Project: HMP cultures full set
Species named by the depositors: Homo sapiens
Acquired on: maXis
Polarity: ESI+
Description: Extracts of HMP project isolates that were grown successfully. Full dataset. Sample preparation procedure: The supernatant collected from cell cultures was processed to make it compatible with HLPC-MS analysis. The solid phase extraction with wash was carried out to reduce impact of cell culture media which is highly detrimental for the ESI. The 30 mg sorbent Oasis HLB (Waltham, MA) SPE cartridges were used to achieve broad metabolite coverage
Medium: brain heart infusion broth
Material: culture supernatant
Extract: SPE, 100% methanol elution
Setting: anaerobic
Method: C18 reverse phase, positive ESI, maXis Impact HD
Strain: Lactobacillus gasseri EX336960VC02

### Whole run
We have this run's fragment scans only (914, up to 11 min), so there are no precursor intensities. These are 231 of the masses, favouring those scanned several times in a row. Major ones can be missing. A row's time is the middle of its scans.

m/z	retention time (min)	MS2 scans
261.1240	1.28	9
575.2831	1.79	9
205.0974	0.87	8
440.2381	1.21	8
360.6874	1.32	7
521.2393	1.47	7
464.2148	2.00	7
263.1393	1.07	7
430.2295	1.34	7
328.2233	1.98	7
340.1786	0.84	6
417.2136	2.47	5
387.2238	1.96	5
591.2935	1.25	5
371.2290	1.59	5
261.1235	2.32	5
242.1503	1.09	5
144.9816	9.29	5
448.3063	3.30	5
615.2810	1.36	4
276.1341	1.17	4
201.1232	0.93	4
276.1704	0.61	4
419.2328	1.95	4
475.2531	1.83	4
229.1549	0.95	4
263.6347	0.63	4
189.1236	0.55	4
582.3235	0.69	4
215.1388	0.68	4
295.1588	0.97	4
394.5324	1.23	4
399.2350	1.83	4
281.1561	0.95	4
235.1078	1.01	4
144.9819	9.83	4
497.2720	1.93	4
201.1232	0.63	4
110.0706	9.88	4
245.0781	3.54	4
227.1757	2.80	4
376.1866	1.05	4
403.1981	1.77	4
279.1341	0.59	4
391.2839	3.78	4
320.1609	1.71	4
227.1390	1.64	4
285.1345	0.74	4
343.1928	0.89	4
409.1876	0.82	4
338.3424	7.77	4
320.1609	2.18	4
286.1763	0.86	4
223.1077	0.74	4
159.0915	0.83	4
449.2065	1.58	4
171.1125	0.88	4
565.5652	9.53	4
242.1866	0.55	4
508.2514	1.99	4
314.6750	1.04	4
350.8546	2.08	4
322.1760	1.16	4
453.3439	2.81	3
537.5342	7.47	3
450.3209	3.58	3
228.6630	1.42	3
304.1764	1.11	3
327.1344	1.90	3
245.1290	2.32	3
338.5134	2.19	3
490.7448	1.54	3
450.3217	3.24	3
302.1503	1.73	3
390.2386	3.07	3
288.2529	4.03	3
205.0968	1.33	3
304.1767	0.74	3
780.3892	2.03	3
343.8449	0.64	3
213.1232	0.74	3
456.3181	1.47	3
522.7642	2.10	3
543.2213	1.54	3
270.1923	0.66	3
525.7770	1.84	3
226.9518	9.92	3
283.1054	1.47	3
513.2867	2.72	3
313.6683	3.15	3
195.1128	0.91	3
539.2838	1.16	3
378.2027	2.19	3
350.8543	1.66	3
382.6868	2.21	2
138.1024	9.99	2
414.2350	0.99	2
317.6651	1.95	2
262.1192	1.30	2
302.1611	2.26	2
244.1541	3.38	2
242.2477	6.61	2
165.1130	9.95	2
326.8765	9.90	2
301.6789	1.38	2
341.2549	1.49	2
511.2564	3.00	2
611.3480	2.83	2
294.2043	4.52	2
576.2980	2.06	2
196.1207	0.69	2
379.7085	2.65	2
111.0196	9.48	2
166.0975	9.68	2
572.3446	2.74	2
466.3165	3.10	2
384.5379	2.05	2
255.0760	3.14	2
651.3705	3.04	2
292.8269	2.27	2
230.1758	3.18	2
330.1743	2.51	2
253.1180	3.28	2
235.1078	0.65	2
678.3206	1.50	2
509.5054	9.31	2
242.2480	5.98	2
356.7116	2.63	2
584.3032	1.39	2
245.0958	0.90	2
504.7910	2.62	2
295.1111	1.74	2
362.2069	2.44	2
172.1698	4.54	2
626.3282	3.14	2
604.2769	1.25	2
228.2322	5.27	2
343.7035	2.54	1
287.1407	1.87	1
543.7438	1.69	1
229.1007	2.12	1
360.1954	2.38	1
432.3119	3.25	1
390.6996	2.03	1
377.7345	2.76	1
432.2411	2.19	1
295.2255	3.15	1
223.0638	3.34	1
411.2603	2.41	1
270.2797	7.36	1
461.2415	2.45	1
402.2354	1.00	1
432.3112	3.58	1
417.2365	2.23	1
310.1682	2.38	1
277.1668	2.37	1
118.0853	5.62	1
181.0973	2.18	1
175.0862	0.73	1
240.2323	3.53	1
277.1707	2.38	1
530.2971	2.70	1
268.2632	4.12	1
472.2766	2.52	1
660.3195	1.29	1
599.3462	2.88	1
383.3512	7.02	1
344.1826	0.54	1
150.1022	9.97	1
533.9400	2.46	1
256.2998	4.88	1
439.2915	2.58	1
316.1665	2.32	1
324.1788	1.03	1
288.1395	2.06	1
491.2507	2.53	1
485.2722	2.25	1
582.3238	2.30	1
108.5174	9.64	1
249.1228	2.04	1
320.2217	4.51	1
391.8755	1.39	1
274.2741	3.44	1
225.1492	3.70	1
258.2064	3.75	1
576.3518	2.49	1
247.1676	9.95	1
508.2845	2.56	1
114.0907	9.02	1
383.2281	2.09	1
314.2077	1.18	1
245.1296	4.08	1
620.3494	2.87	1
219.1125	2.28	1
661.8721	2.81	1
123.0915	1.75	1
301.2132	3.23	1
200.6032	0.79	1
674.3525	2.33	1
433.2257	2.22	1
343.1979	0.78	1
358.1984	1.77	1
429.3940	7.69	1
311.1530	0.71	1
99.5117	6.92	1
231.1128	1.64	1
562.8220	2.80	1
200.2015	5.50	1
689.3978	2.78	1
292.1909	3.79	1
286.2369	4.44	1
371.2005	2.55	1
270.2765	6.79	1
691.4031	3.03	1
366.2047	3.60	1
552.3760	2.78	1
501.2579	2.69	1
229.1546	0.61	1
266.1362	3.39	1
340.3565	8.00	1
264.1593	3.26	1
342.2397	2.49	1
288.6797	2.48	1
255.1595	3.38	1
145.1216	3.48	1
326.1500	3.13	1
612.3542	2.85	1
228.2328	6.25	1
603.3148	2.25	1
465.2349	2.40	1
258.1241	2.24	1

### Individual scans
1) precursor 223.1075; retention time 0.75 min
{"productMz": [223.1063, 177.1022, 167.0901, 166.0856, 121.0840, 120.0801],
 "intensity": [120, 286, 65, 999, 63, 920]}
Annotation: Level 2: Glycyl-L-phenylalanine | C11H14N2O3 | [M+H]+ | NCC(=O)NC(Cc1ccccc1)C(=O)O. Belongs to Organic acids and derivatives > Carboxylic acids and derivatives.
Peak formulas, by exact mass:
223.1063: C11H15N2O3+ (precursor)
177.1022: C10H13N2O+
166.0856: C9H12NO2+

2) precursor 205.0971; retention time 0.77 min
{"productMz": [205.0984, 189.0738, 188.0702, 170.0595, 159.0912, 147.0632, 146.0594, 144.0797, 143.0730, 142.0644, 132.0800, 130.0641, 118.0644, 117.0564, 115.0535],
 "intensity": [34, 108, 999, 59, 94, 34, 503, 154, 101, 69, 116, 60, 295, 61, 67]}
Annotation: Tryptophan, C11H12N2O2, [M+H]+, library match (level 2). SMILES NC(Cc1c[nH]c2ccccc12)C(=O)O.
Peak formulas, by exact mass:
205.0984: C11H13N2O2+ (precursor)
188.0702: C11H10NO2+
170.0595: C11H8NO+
159.0912: C10H11N2+ tryptophan immonium
146.0594: C9H8NO+
144.0797: C10H10N+
143.0730: C10H9N+•
142.0644: C10H8N+
132.0800: C9H10N+
130.0641: C9H8N+ indolylmethyl (quinolinium)
118.0644: C8H8N+
115.0535: C9H7+

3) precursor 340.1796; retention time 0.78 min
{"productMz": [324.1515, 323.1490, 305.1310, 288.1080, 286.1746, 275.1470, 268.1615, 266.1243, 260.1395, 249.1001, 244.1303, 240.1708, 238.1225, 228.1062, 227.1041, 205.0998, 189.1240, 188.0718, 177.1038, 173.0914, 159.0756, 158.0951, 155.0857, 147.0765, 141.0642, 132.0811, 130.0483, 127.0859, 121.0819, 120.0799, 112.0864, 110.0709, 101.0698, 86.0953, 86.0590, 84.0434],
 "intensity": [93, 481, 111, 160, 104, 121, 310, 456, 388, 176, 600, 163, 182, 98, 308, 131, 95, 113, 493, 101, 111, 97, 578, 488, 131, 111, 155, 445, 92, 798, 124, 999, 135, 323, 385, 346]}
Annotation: [M+H]+ of C18H21N5O2; a weak lead is Alogliptin, Cn1c(=O)cc(N2CCCC(N)C2)n(Cc2ccccc2C#N)c1=O or something close to it. A better scan would help confirm this.
Structure candidates for C18H21N5O2 [M+H]+, most likely first:
Alogliptin, Cn1c(=O)cc(N2CCCC(N)C2)n(Cc2ccccc2C#N)c1=O: 38%
something else: 62%
Peak formulas, by exact mass:
323.1490: C18H19N4O2+
275.1470: C14H19N4O2+
260.1395: C14H18N3O2+
238.1225: C16H16NO+
158.0951: C11H12N+
155.0857: C12H11+
132.0811: C9H10N+
127.0859: C6H11N2O+
112.0864: C5H10N3+
110.0709: C5H8N3+
101.0698: C4H9N2O+
86.0953: C5H12N+
86.0590: C4H8NO+
84.0434: C4H6NO+

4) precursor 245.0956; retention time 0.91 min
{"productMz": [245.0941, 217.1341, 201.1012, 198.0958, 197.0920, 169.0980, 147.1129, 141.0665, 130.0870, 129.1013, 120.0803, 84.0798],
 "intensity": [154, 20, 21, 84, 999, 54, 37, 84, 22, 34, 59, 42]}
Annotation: [M+H]+ of C10H16N2O3S; a weak lead is CSCCC1NC(=O)C2CC(O)CN2C1=O or something close to it. Likely class: Carboxylic acids and derivatives.
Peak formulas, by exact mass:
245.0941: C10H17N2O3S+ (precursor)
197.0920: C9H13N2O3+
141.0665: C6H9N2O2+
84.0798: C5H10N+

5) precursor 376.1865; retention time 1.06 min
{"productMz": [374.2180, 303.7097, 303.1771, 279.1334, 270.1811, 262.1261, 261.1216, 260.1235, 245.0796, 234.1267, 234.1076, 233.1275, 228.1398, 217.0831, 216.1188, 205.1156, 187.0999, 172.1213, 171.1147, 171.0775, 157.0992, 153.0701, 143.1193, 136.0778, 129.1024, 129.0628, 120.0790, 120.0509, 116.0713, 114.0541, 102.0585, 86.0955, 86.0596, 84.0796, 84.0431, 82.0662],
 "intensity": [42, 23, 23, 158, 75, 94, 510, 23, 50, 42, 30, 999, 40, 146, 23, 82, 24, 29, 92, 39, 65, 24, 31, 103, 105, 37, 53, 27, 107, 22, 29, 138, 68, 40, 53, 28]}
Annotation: [M+H]+ of C19H25N3O5; a weak lead is Pro-Tyr-Pro, O=C(NC(Cc1ccc(O)cc1)C(=O)N1CCCC1C(=O)O)C1CCCN1 or something close to it.
Peak formulas, by exact mass:
279.1334: C14H19N2O4+
261.1216: C14H17N2O3+
245.0796: C14H13O4+
234.1267: C17H16N+
233.1275: C13H17N2O2+
217.0831: C11H11N3O2+•
129.1024: C6H13N2O+
116.0713: C5H10NO2+
86.0955: C5H12N+
86.0596: C4H8NO+
84.0796: C5H10N+
84.0431: C4H6NO+

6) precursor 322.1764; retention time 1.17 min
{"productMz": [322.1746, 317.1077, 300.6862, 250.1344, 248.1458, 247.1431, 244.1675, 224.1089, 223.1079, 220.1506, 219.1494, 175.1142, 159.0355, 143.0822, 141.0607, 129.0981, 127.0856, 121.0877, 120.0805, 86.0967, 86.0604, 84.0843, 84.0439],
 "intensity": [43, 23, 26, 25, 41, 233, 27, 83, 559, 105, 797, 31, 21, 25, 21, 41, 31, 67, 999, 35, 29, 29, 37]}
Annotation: [M+H]+ of C16H23N3O4; probably Val-Phe-Gly, CC(C)C(N)C(=O)NC(Cc1ccccc1)C(=O)NCC(=O)O or a near isomer. Likely class: Polypeptides.
Peak formulas, by exact mass:
322.1746: C16H24N3O4+ (precursor)
247.1431: C14H19N2O2+
223.1079: C11H15N2O3+
219.1494: C13H19N2O+

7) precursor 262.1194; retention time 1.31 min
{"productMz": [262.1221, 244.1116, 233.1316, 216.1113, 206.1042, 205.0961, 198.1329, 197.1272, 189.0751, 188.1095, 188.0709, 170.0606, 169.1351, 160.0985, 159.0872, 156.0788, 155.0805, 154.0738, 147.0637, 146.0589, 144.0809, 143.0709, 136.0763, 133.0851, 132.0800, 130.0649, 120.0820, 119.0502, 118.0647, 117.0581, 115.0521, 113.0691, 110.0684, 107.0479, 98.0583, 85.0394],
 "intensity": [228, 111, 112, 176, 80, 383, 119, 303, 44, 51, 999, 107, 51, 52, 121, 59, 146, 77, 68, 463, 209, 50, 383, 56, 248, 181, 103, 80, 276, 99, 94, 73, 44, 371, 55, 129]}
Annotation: [M+H]+ of C13H15N3O3; probably Glycyl-tryptophan, NCC(=O)NC(Cc1c[nH]c2ccccc12)C(=O)O or a near isomer. Likely class: Carboxylic acids and derivatives.
Peak formulas, by exact mass:
216.1113: C12H14N3O+
205.0961: C11H13N2O2+
188.0709: C11H10NO2+
170.0606: C11H8NO+
155.0805: C7H11N2O2+
146.0589: C9H8NO+
144.0809: C10H10N+
143.0709: C7H11O3+
136.0763: C8H10NO+
132.0800: C9H10N+
130.0649: C9H8N+
118.0647: C8H8N+
107.0479: C7H7O+
85.0394: C3H5N2O+

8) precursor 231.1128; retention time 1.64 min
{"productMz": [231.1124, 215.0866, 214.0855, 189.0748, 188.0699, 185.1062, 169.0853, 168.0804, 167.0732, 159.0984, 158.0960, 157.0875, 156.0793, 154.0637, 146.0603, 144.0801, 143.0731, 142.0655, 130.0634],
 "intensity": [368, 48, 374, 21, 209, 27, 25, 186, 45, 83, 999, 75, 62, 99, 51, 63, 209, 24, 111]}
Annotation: Putatively Tetrahydroharman-3-carboxylic acid (C13H14N2O2, [M+H]+): c1ccc2[nH]c3c(c2c1)CC(C(=O)O)NC3C. Compound class: Alkaloids and derivatives > Harmala alkaloids.
Peak formulas, by exact mass:
231.1124: C13H15N2O2+ (precursor)
214.0855: C13H12NO2+
188.0699: C11H10NO2+
185.1062: C12H13N2+
168.0804: C12H10N+
158.0960: C11H12N+
156.0793: C11H10N+
154.0637: C11H8N+
146.0603: C9H8NO+
144.0801: C10H10N+
143.0731: C10H9N+•
142.0655: C10H8N+
130.0634: C9H8N+ indolylmethyl (quinolinium)

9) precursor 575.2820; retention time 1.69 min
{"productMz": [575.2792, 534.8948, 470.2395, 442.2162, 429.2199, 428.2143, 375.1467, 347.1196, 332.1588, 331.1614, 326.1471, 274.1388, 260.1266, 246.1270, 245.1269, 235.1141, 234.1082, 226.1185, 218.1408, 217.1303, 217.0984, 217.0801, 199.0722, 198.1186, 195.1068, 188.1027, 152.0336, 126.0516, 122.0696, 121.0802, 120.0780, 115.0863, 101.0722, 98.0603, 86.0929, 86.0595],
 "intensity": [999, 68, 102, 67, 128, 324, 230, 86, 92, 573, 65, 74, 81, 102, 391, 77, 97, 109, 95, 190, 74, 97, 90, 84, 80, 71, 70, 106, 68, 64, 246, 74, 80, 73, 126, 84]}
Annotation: [M+H]+ of C27H38N6O8; probably NC(=O)CCC(NC(=O)C1CCCN1C(=O)C1CCCN1C(=O)C(N)Cc1ccccc1)C(=O)NC(CO)C(=O)O or a near isomer. Likely class: Polypeptides.
Peak formulas, by exact mass:
575.2792: C27H39N6O8+ (precursor)
470.2395: C24H32N5O5+
442.2162: C20H32N3O8+
375.1467: C14H23N4O8+
347.1196: C12H19N4O8+
332.1588: C17H22N3O4+
274.1388: C11H20N3O5+
260.1266: C15H18NO3+
246.1270: C18H16N+
245.1269: C14H17N2O2+
235.1141: C6H15N6O4+
234.1082: C8H16N3O5+
226.1185: C10H16N3O3+
217.0801: C8H13N2O5+
199.0722: C9H7N6+
195.1068: C5H15N4O4+
188.1027: C7H14N3O3+
152.0336: C7H6NO3+
122.0696: C6H8N3+
115.0863: C5H11N2O+
98.0603: C5H8NO+
86.0595: C4H8NO+

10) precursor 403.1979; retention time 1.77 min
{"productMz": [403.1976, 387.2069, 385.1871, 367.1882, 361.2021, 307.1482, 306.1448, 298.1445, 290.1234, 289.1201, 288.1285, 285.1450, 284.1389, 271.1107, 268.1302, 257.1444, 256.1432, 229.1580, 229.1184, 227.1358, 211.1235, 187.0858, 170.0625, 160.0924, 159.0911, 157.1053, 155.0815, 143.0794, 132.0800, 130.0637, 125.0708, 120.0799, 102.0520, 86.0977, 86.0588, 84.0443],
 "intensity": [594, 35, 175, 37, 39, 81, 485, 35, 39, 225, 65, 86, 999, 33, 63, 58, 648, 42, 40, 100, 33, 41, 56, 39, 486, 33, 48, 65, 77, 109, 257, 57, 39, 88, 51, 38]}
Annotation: [M+H]+ of C20H26N4O5; a weak lead is CC(O)C(NC(=O)C(Cc1c[nH]c2ccccc12)NC(=O)C1CCCN1)C(=O)O or something close to it. Likely class: Carboxylic acids and derivatives.
Peak formulas, by exact mass:
403.1976: C20H27N4O5+ (precursor)
385.1871: C20H25N4O4+
306.1448: C15H20N3O4+
289.1201: C18H15N3O+•
284.1389: C16H18N3O2+
256.1432: C15H18N3O+
229.1580: C16H21O+
227.1358: C6H19N4O5+
187.0858: C11H11N2O+
159.0911: C10H11N2+
155.0815: C7H11N2O2+
132.0800: C9H10N+
130.0637: C9H8N+
125.0708: C6H9N2O+
86.0588: C4H8NO+

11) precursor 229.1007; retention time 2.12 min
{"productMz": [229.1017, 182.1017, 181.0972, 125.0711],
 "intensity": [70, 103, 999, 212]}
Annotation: [M+H]+ of C10H16N2O2S; a weak lead is cyclo(methionylpropyl), CSCCC1NC(=O)C2CCCN2C1=O or something close to it.
Peak formulas, by exact mass:
229.1017: C10H17N2O2S+ (precursor)
181.0972: C9H13N2O2+
125.0711: C6H9N2O+

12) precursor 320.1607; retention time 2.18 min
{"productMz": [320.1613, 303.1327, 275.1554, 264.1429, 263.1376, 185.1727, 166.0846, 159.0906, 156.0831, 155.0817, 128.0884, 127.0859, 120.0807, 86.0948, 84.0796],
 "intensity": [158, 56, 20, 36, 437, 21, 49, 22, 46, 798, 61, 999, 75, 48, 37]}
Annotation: [M+H]+ of C16H21N3O4; probably Gly-Pro-Phe, NCC(=O)N1CCCC1C(=O)NC(Cc1ccccc1)C(=O)O or a near isomer. Likely class: Polypeptides.
Peak formulas, by exact mass:
320.1613: C16H22N3O4+ (precursor)
303.1327: C16H19N2O4+
263.1376: C14H19N2O3+
166.0846: C9H12NO2+
155.0817: C7H11N2O2+
127.0859: C6H11N2O+

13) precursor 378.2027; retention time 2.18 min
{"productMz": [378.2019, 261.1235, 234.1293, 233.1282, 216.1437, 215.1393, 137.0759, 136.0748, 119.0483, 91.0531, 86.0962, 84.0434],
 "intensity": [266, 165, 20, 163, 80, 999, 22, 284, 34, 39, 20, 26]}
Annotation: [M+H]+ of C19H27N3O5; probably Tyr-Pro-Val, CC(C)C(NC(=O)C1CCCN1C(=O)C(N)Cc1ccc(O)cc1)C(=O)O or a near isomer. Likely class: Carboxylic acids and derivatives.
Peak formulas, by exact mass:
378.2019: C19H28N3O5+ (precursor)
261.1235: C14H17N2O3+
233.1282: C13H17N2O2+
215.1393: C10H19N2O3+
136.0748: C8H10NO+

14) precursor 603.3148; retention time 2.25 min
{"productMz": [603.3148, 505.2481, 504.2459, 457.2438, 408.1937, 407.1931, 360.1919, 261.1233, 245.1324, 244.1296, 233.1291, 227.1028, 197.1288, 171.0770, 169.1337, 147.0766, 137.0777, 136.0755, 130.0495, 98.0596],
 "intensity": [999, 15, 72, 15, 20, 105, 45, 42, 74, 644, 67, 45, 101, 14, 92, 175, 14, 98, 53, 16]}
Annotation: [M+H]+ of C29H42N6O8; probably CC(C)C(N)C(=O)N1CCCC1C(=O)NC(Cc1ccc(O)cc1)C(=O)N1CCCC1C(=O)NC(CCC(N)=O)C(=O)O or a near isomer. Likely class: Polypeptides.
Peak formulas, by exact mass:
603.3148: C29H43N6O8+ (precursor)
261.1233: C14H17N2O3+
233.1291: C13H17N2O2+
197.1288: C10H17N2O2+
169.1337: C9H17N2O+
147.0766: C5H11N2O3+
136.0755: C8H10NO+
130.0495: C5H8NO3+

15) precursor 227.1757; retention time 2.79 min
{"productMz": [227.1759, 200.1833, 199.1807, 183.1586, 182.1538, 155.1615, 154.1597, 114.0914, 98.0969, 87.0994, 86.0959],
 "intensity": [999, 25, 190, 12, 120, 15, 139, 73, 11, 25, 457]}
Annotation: [M+H]+ of C12H22N2O2; a weak lead is Cyclo(L-leucyl-leucyl), CC(C)CC1NC(=O)C(CC(C)C)NC1=O or something close to it. Likely class: Carboxylic acids and derivatives.
Peak formulas, by exact mass:
227.1759: C12H23N2O2+ (precursor)
199.1807: C11H23N2O+
182.1538: C11H20NO+
114.0914: C6H12NO+
86.0959: C5H12N+

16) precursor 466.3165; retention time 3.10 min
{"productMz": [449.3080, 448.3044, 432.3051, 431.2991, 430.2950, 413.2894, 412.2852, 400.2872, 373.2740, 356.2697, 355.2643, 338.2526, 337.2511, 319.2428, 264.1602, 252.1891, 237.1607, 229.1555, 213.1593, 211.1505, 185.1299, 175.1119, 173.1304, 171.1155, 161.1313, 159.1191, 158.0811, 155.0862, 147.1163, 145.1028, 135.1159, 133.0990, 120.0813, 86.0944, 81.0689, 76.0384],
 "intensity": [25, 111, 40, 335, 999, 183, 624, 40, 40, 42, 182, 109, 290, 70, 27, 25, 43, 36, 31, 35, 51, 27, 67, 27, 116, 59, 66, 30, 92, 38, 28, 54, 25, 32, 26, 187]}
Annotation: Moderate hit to glycohyocholic acid, C12(C)CCC(O)CC1C(O)C(O)C1C3CCC(C(C)CCC(=O)NCC(=O)O)C3(C)CCC12; C26H43NO6 as [M+H]+. The formula is firmer than the structure. Class: Lipids and lipid-like molecules / Steroids and steroid derivatives.
Peak formulas, by exact mass:
448.3044: C26H42NO5+
430.2950: C26H40NO4+
412.2852: C26H38NO3+
373.2740: C24H37O3+
355.2643: C24H35O2+
337.2511: C24H33O+
319.2428: C24H31+
76.0384: C2H6NO2+

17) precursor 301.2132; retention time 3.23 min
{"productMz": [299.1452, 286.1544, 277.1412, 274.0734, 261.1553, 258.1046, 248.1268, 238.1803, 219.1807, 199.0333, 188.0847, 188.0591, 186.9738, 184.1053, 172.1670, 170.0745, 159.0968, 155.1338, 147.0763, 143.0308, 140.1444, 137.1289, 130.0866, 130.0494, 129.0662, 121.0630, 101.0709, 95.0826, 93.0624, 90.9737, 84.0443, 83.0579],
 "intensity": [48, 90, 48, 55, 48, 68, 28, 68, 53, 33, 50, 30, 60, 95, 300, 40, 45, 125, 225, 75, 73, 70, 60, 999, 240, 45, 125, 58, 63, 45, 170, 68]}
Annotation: [M+H]+ of C15H28N2O4; probably Gln-C10:0, CCCCCCCCCC(=O)NC(CCC(N)=O)C(=O)O or a near isomer. Likely class: Carboxylic acids and derivatives.
Structure candidates for C15H28N2O4 [M+H]+, most likely first:
Gln-C10:0, CCCCCCCCCC(=O)NC(CCC(N)=O)C(=O)O: 21%
something else: 79%
Peak formulas, by exact mass:
238.1803: C14H24NO2+
147.0763: C5H11N2O3+
130.0866: C6H12NO2+
130.0494: C5H8NO3+
129.0662: C5H9N2O2+
101.0709: C4H9N2O+
84.0443: C4H6NO+

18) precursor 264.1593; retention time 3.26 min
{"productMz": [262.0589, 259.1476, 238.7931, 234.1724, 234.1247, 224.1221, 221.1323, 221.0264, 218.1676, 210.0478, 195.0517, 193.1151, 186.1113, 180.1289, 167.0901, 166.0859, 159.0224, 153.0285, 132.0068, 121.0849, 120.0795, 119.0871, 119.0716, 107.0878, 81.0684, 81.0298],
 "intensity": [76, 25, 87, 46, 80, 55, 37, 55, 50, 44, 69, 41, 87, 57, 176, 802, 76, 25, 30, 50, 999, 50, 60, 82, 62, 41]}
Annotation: [M+H]+ of C15H21NO3; a weak lead is Phe-C6:0, CCCCCC(=O)NC(Cc1ccccc1)C(=O)O or something close to it. A better scan would help confirm this.
Structure candidates for C15H21NO3 [M+H]+, most likely first:
Phe-C6:0, CCCCCC(=O)NC(Cc1ccccc1)C(=O)O: 18%
2-(4-methylpentanoylamino)-3-phenylpropanoic acid, CC(C)CCC(=O)NC(Cc1ccccc1)C(=O)O: 9%
something else: 73%
Peak formulas, by exact mass:
186.1113: C9H16NO3+
166.0859: C9H12NO2+
81.0684: C6H9+

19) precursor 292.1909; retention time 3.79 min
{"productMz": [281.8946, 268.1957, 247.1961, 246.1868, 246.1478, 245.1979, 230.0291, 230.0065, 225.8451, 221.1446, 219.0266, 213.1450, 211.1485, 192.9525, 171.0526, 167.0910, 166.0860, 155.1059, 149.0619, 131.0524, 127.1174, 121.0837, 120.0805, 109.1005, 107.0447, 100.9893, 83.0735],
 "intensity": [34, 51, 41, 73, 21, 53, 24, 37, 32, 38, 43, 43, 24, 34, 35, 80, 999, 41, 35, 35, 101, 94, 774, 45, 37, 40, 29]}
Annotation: [M+H]+ of C17H25NO3; probably Phe-C8:0, CCCCCCCC(=O)NC(Cc1ccccc1)C(=O)O or a near isomer. A better scan would help confirm this.
Structure candidates for C17H25NO3 [M+H]+, most likely first:
Phe-C8:0, CCCCCCCC(=O)NC(Cc1ccccc1)C(=O)O: 38%
something else: 62%
Peak formulas, by exact mass:
166.0860: C9H12NO2+
155.1059: C9H15O2+
109.1005: C8H13+

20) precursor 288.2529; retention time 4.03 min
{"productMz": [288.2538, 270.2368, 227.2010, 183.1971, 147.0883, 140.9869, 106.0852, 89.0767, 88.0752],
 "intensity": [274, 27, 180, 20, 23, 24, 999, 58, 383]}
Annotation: [M+H]+ of C16H33NO3: Lauryl diethanolamide, CCCCCCCCCCCC(=O)N(CCO)CCO, or an isomer much like it. Likely class: Fatty Acyls.
Structure candidates for C16H33NO3 [M+H]+, most likely first:
Lauryl diethanolamide, CCCCCCCCCCCC(=O)N(CCO)CCO: 16%
something else: 84%
Peak formulas, by exact mass:
288.2538: C16H34NO3+ (precursor)
227.2010: C14H27O2+
106.0852: C4H12NO2+
88.0752: C4H10NO+

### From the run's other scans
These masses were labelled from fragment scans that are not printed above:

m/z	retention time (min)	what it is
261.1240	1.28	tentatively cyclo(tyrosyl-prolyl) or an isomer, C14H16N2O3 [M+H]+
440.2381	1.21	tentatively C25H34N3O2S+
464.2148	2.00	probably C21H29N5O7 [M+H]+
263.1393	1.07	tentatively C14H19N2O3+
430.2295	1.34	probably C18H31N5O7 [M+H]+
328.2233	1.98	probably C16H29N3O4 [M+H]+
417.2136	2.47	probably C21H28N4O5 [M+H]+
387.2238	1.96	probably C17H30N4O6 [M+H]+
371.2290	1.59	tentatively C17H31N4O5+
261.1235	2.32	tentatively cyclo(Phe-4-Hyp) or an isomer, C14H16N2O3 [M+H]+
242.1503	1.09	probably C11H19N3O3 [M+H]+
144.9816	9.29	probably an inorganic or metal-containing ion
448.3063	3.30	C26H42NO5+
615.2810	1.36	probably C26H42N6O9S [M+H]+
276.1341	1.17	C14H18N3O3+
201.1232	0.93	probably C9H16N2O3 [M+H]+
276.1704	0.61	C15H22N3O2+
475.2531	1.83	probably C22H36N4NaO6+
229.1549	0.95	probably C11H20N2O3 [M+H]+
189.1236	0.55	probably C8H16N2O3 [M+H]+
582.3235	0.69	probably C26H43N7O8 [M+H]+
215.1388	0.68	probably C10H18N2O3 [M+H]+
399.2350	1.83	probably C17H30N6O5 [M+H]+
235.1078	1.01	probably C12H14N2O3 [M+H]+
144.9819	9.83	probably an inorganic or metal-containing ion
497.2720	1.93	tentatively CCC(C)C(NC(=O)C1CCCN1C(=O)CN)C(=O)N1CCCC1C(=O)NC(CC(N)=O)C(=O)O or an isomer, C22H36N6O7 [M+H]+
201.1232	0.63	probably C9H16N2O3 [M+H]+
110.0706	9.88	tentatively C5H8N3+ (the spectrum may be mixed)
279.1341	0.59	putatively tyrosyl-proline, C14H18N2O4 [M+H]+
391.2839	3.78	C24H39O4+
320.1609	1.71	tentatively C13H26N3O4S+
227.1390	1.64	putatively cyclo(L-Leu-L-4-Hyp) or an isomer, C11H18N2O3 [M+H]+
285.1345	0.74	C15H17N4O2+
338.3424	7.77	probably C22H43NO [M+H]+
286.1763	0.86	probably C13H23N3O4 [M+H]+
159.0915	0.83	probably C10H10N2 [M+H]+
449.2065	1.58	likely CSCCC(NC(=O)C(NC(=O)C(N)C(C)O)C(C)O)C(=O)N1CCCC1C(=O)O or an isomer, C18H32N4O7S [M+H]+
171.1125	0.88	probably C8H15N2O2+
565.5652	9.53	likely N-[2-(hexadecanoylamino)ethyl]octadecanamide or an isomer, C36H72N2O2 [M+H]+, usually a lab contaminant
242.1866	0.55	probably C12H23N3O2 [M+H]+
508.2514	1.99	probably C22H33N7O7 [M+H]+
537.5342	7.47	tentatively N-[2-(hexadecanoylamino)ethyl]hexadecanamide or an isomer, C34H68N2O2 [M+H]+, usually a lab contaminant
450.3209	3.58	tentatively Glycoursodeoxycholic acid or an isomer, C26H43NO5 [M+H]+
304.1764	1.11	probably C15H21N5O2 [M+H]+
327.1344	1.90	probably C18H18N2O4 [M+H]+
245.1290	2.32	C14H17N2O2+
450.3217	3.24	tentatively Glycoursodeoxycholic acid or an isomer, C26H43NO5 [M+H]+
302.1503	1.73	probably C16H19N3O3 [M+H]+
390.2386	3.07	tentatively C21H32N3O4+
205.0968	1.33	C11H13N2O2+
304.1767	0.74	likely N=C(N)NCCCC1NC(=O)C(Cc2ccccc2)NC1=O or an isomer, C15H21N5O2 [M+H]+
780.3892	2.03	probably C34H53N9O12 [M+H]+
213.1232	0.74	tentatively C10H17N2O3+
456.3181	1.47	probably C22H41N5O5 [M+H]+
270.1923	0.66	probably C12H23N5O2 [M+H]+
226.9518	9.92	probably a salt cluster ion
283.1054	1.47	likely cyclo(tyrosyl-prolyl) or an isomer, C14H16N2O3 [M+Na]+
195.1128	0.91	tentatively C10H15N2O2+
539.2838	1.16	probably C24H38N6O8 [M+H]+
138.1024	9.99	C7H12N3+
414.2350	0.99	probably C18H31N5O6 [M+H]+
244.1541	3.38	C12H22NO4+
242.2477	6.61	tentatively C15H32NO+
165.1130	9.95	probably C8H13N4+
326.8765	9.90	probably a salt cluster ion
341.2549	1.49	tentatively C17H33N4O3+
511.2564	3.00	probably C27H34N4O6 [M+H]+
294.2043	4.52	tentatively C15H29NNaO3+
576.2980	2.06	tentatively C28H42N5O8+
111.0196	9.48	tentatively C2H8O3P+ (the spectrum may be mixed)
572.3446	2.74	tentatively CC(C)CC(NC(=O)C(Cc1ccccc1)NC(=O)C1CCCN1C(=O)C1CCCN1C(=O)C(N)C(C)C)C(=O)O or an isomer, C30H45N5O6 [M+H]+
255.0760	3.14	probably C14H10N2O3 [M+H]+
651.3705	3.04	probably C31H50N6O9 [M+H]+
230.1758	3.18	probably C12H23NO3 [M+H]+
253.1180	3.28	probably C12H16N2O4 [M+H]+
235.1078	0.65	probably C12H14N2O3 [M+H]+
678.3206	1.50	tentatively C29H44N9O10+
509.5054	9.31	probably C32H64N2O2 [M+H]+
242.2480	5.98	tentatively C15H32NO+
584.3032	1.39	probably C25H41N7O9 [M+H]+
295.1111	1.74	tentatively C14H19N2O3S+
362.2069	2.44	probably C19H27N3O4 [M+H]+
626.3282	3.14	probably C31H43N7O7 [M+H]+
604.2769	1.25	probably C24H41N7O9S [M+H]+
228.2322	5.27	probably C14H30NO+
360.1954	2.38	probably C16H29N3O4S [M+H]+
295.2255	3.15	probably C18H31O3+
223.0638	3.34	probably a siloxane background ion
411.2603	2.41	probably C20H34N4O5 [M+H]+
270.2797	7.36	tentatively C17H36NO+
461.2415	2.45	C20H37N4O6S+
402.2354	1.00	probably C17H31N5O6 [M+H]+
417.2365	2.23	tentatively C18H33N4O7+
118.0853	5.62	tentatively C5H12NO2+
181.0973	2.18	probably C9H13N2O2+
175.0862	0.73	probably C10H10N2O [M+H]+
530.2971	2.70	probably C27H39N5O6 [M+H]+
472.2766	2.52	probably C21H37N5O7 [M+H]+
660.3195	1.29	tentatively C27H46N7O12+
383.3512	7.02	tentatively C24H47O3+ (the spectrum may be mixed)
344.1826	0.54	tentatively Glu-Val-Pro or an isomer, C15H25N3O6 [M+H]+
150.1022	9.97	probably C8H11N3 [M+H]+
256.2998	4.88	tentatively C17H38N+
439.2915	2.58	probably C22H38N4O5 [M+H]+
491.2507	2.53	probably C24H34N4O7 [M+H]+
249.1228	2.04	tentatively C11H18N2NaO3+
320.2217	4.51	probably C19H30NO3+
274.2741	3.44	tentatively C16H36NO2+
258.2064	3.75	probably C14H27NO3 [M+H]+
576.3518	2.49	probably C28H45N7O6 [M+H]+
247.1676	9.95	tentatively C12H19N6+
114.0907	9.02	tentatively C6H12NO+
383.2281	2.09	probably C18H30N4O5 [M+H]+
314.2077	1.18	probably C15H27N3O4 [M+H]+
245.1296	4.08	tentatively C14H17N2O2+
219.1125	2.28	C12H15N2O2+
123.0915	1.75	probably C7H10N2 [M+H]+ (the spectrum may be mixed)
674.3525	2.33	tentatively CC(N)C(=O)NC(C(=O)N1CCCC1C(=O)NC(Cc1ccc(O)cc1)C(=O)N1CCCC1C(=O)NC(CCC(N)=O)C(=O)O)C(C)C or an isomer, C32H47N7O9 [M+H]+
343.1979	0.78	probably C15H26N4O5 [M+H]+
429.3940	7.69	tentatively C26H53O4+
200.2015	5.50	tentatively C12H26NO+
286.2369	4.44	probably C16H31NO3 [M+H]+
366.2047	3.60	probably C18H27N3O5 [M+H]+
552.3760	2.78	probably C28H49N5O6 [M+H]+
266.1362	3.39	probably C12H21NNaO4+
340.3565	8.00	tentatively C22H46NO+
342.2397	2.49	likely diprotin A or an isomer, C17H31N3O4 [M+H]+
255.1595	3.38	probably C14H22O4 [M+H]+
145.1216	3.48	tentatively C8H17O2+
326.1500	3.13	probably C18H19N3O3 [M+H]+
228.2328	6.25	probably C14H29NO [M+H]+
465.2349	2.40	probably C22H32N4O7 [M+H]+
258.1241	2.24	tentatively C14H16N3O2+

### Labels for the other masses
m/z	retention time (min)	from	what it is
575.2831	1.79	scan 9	likely NC(=O)CCC(NC(=O)C1CCCN1C(=O)C1CCCN1C(=O)C(N)Cc1ccccc1)C(=O)NC(CO)C(=O)O or an isomer, C27H38N6O8 [M+H]+
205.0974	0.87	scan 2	putatively Tryptophan, C11H12N2O2 [M+H]+
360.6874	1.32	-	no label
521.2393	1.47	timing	probably [2M+H]+ of the molecule that gives 283.1054 (likely cyclo(tyrosyl-prolyl) or an isomer)
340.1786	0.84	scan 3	tentatively Alogliptin or an isomer, C18H21N5O2 [M+H]+
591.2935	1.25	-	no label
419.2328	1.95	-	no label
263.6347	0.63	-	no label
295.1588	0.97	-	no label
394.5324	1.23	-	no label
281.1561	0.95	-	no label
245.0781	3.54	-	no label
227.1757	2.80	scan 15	tentatively Cyclo(L-leucyl-leucyl) or an isomer, C12H22N2O2 [M+H]+
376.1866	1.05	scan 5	tentatively Pro-Tyr-Pro or an isomer, C19H25N3O5 [M+H]+
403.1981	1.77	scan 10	tentatively CC(O)C(NC(=O)C(Cc1c[nH]c2ccccc12)NC(=O)C1CCCN1)C(=O)O or an isomer, C20H26N4O5 [M+H]+
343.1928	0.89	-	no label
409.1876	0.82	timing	probably [2M+H]+ of the molecule that gives 205.0974 (putatively Tryptophan)
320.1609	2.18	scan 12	likely Gly-Pro-Phe or an isomer, C16H21N3O4 [M+H]+
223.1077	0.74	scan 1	putatively Glycyl-L-phenylalanine, C11H14N2O3 [M+H]+
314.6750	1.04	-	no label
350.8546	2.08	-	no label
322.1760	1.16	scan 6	likely Val-Phe-Gly or an isomer, C16H23N3O4 [M+H]+
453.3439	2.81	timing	probably [2M+H]+ of the molecule that gives 227.1757 (tentatively Cyclo(L-leucyl-leucyl) or an isomer)
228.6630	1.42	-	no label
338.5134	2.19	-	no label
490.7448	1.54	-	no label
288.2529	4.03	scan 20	Lauryl diethanolamide or an isomer, C16H33NO3 [M+H]+, usually a lab contaminant
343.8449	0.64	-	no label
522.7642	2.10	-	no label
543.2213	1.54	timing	probably [2M+Na]+ of the molecule that gives 283.1054 (likely cyclo(tyrosyl-prolyl) or an isomer)
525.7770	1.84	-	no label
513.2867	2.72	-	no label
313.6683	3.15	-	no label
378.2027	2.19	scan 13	likely Tyr-Pro-Val or an isomer, C19H27N3O5 [M+H]+
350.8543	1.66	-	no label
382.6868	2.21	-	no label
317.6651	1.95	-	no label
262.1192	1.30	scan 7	likely Glycyl-tryptophan or an isomer, C13H15N3O3 [M+H]+
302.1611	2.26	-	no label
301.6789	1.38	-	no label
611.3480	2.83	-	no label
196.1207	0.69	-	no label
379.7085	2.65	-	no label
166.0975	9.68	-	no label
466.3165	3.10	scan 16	tentatively glycohyocholic acid or an isomer, C26H43NO6 [M+H]+
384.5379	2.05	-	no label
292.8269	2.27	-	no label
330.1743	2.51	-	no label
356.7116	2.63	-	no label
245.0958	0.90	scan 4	tentatively CSCCC1NC(=O)C2CC(O)CN2C1=O or an isomer, C10H16N2O3S [M+H]+
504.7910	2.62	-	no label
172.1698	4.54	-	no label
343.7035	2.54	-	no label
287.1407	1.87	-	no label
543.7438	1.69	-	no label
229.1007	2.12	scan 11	tentatively cyclo(methionylpropyl) or an isomer, C10H16N2O2S [M+H]+
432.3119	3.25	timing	probably [M+H-H2O]+ of the molecule that gives 450.3217 (tentatively Glycoursodeoxycholic acid or an isomer)
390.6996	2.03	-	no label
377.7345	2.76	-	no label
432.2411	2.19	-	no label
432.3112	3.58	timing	probably [M+H-H2O]+ of the molecule that gives 450.3209 (tentatively Glycoursodeoxycholic acid or an isomer)
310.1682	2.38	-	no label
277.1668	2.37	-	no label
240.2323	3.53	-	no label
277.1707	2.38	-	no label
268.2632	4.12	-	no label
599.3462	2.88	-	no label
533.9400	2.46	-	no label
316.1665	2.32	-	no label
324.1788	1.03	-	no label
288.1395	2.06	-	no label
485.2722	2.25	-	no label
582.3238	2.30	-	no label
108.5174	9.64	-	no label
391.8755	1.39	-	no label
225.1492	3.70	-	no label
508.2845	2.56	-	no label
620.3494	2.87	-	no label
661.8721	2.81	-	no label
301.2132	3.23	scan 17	likely Gln-C10:0 or an isomer, C15H28N2O4 [M+H]+
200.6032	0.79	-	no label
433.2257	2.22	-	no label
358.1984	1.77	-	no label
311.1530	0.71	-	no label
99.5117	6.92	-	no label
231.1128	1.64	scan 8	putatively Tetrahydroharman-3-carboxylic acid, C13H14N2O2 [M+H]+
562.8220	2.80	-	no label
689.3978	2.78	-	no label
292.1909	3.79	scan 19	likely Phe-C8:0 or an isomer, C17H25NO3 [M+H]+
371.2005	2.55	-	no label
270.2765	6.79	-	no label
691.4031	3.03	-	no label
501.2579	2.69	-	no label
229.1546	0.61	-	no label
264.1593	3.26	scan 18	tentatively Phe-C6:0 or an isomer, C15H21NO3 [M+H]+
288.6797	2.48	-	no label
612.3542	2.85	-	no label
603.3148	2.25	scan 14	likely CC(C)C(N)C(=O)N1CCCC1C(=O)NC(Cc1ccc(O)cc1)C(=O)N1CCCC1C(=O)NC(CCC(N)=O)C(=O)O or an isomer, C29H42N6O8 [M+H]+

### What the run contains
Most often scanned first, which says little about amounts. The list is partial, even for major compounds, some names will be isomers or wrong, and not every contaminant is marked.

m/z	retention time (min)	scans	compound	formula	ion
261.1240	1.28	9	tentatively cyclo(tyrosyl-prolyl) or an isomer	C14H16N2O3	[M+H]+
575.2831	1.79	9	likely NC(=O)CCC(NC(=O)C1CCCN1C(=O)C1CCCN1C(=O)C(N)Cc1ccccc1)C(=O)NC(CO)C(=O)O or an isomer	C27H38N6O8	[M+H]+
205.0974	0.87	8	putatively Tryptophan	C11H12N2O2	[M+H]+
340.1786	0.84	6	tentatively Alogliptin or an isomer	C18H21N5O2	[M+H]+
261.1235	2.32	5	tentatively cyclo(Phe-4-Hyp) or an isomer	C14H16N2O3	[M+H]+
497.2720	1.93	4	tentatively CCC(C)C(NC(=O)C1CCCN1C(=O)CN)C(=O)N1CCCC1C(=O)NC(CC(N)=O)C(=O)O or an isomer	C22H36N6O7	[M+H]+
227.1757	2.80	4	tentatively Cyclo(L-leucyl-leucyl) or an isomer	C12H22N2O2	[M+H]+
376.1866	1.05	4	tentatively Pro-Tyr-Pro or an isomer	C19H25N3O5	[M+H]+
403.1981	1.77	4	tentatively CC(O)C(NC(=O)C(Cc1c[nH]c2ccccc12)NC(=O)C1CCCN1)C(=O)O or an isomer	C20H26N4O5	[M+H]+
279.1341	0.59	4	putatively tyrosyl-proline	C14H18N2O4	[M+H]+
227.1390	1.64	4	putatively cyclo(L-Leu-L-4-Hyp) or an isomer	C11H18N2O3	[M+H]+
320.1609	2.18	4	likely Gly-Pro-Phe or an isomer	C16H21N3O4	[M+H]+
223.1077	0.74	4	putatively Glycyl-L-phenylalanine	C11H14N2O3	[M+H]+
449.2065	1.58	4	likely CSCCC(NC(=O)C(NC(=O)C(N)C(C)O)C(C)O)C(=O)N1CCCC1C(=O)O or an isomer	C18H32N4O7S	[M+H]+
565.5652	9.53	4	likely N-[2-(hexadecanoylamino)ethyl]octadecanamide or an isomer, usually a lab contaminant	C36H72N2O2	[M+H]+
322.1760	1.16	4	likely Val-Phe-Gly or an isomer	C16H23N3O4	[M+H]+
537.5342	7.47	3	tentatively N-[2-(hexadecanoylamino)ethyl]hexadecanamide or an isomer, usually a lab contaminant	C34H68N2O2	[M+H]+
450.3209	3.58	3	tentatively Glycoursodeoxycholic acid or an isomer	C26H43NO5	[M+H]+
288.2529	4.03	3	Lauryl diethanolamide or an isomer, usually a lab contaminant	C16H33NO3	[M+H]+
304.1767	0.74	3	likely N=C(N)NCCCC1NC(=O)C(Cc2ccccc2)NC1=O or an isomer	C15H21N5O2	[M+H]+
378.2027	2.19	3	likely Tyr-Pro-Val or an isomer	C19H27N3O5	[M+H]+
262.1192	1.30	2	likely Glycyl-tryptophan or an isomer	C13H15N3O3	[M+H]+
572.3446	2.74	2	tentatively CC(C)CC(NC(=O)C(Cc1ccccc1)NC(=O)C1CCCN1C(=O)C1CCCN1C(=O)C(N)C(C)C)C(=O)O or an isomer	C30H45N5O6	[M+H]+
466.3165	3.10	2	tentatively glycohyocholic acid or an isomer	C26H43NO6	[M+H]+
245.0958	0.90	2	tentatively CSCCC1NC(=O)C2CC(O)CN2C1=O or an isomer	C10H16N2O3S	[M+H]+
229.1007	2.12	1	tentatively cyclo(methionylpropyl) or an isomer	C10H16N2O2S	[M+H]+
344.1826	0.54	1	tentatively Glu-Val-Pro or an isomer	C15H25N3O6	[M+H]+
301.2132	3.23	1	likely Gln-C10:0 or an isomer	C15H28N2O4	[M+H]+
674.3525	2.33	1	tentatively CC(N)C(=O)NC(C(=O)N1CCCC1C(=O)NC(Cc1ccc(O)cc1)C(=O)N1CCCC1C(=O)NC(CCC(N)=O)C(=O)O)C(C)C or an isomer	C32H47N7O9	[M+H]+
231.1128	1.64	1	putatively Tetrahydroharman-3-carboxylic acid	C13H14N2O2	[M+H]+
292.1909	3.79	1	likely Phe-C8:0 or an isomer	C17H25NO3	[M+H]+
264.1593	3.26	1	tentatively Phe-C6:0 or an isomer	C15H21NO3	[M+H]+
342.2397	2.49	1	likely diprotin A or an isomer	C17H31N3O4	[M+H]+
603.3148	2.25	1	likely CC(C)C(N)C(=O)N1CCCC1C(=O)NC(Cc1ccc(O)cc1)C(=O)N1CCCC1C(=O)NC(CCC(N)=O)C(=O)O or an isomer	C29H42N6O8	[M+H]+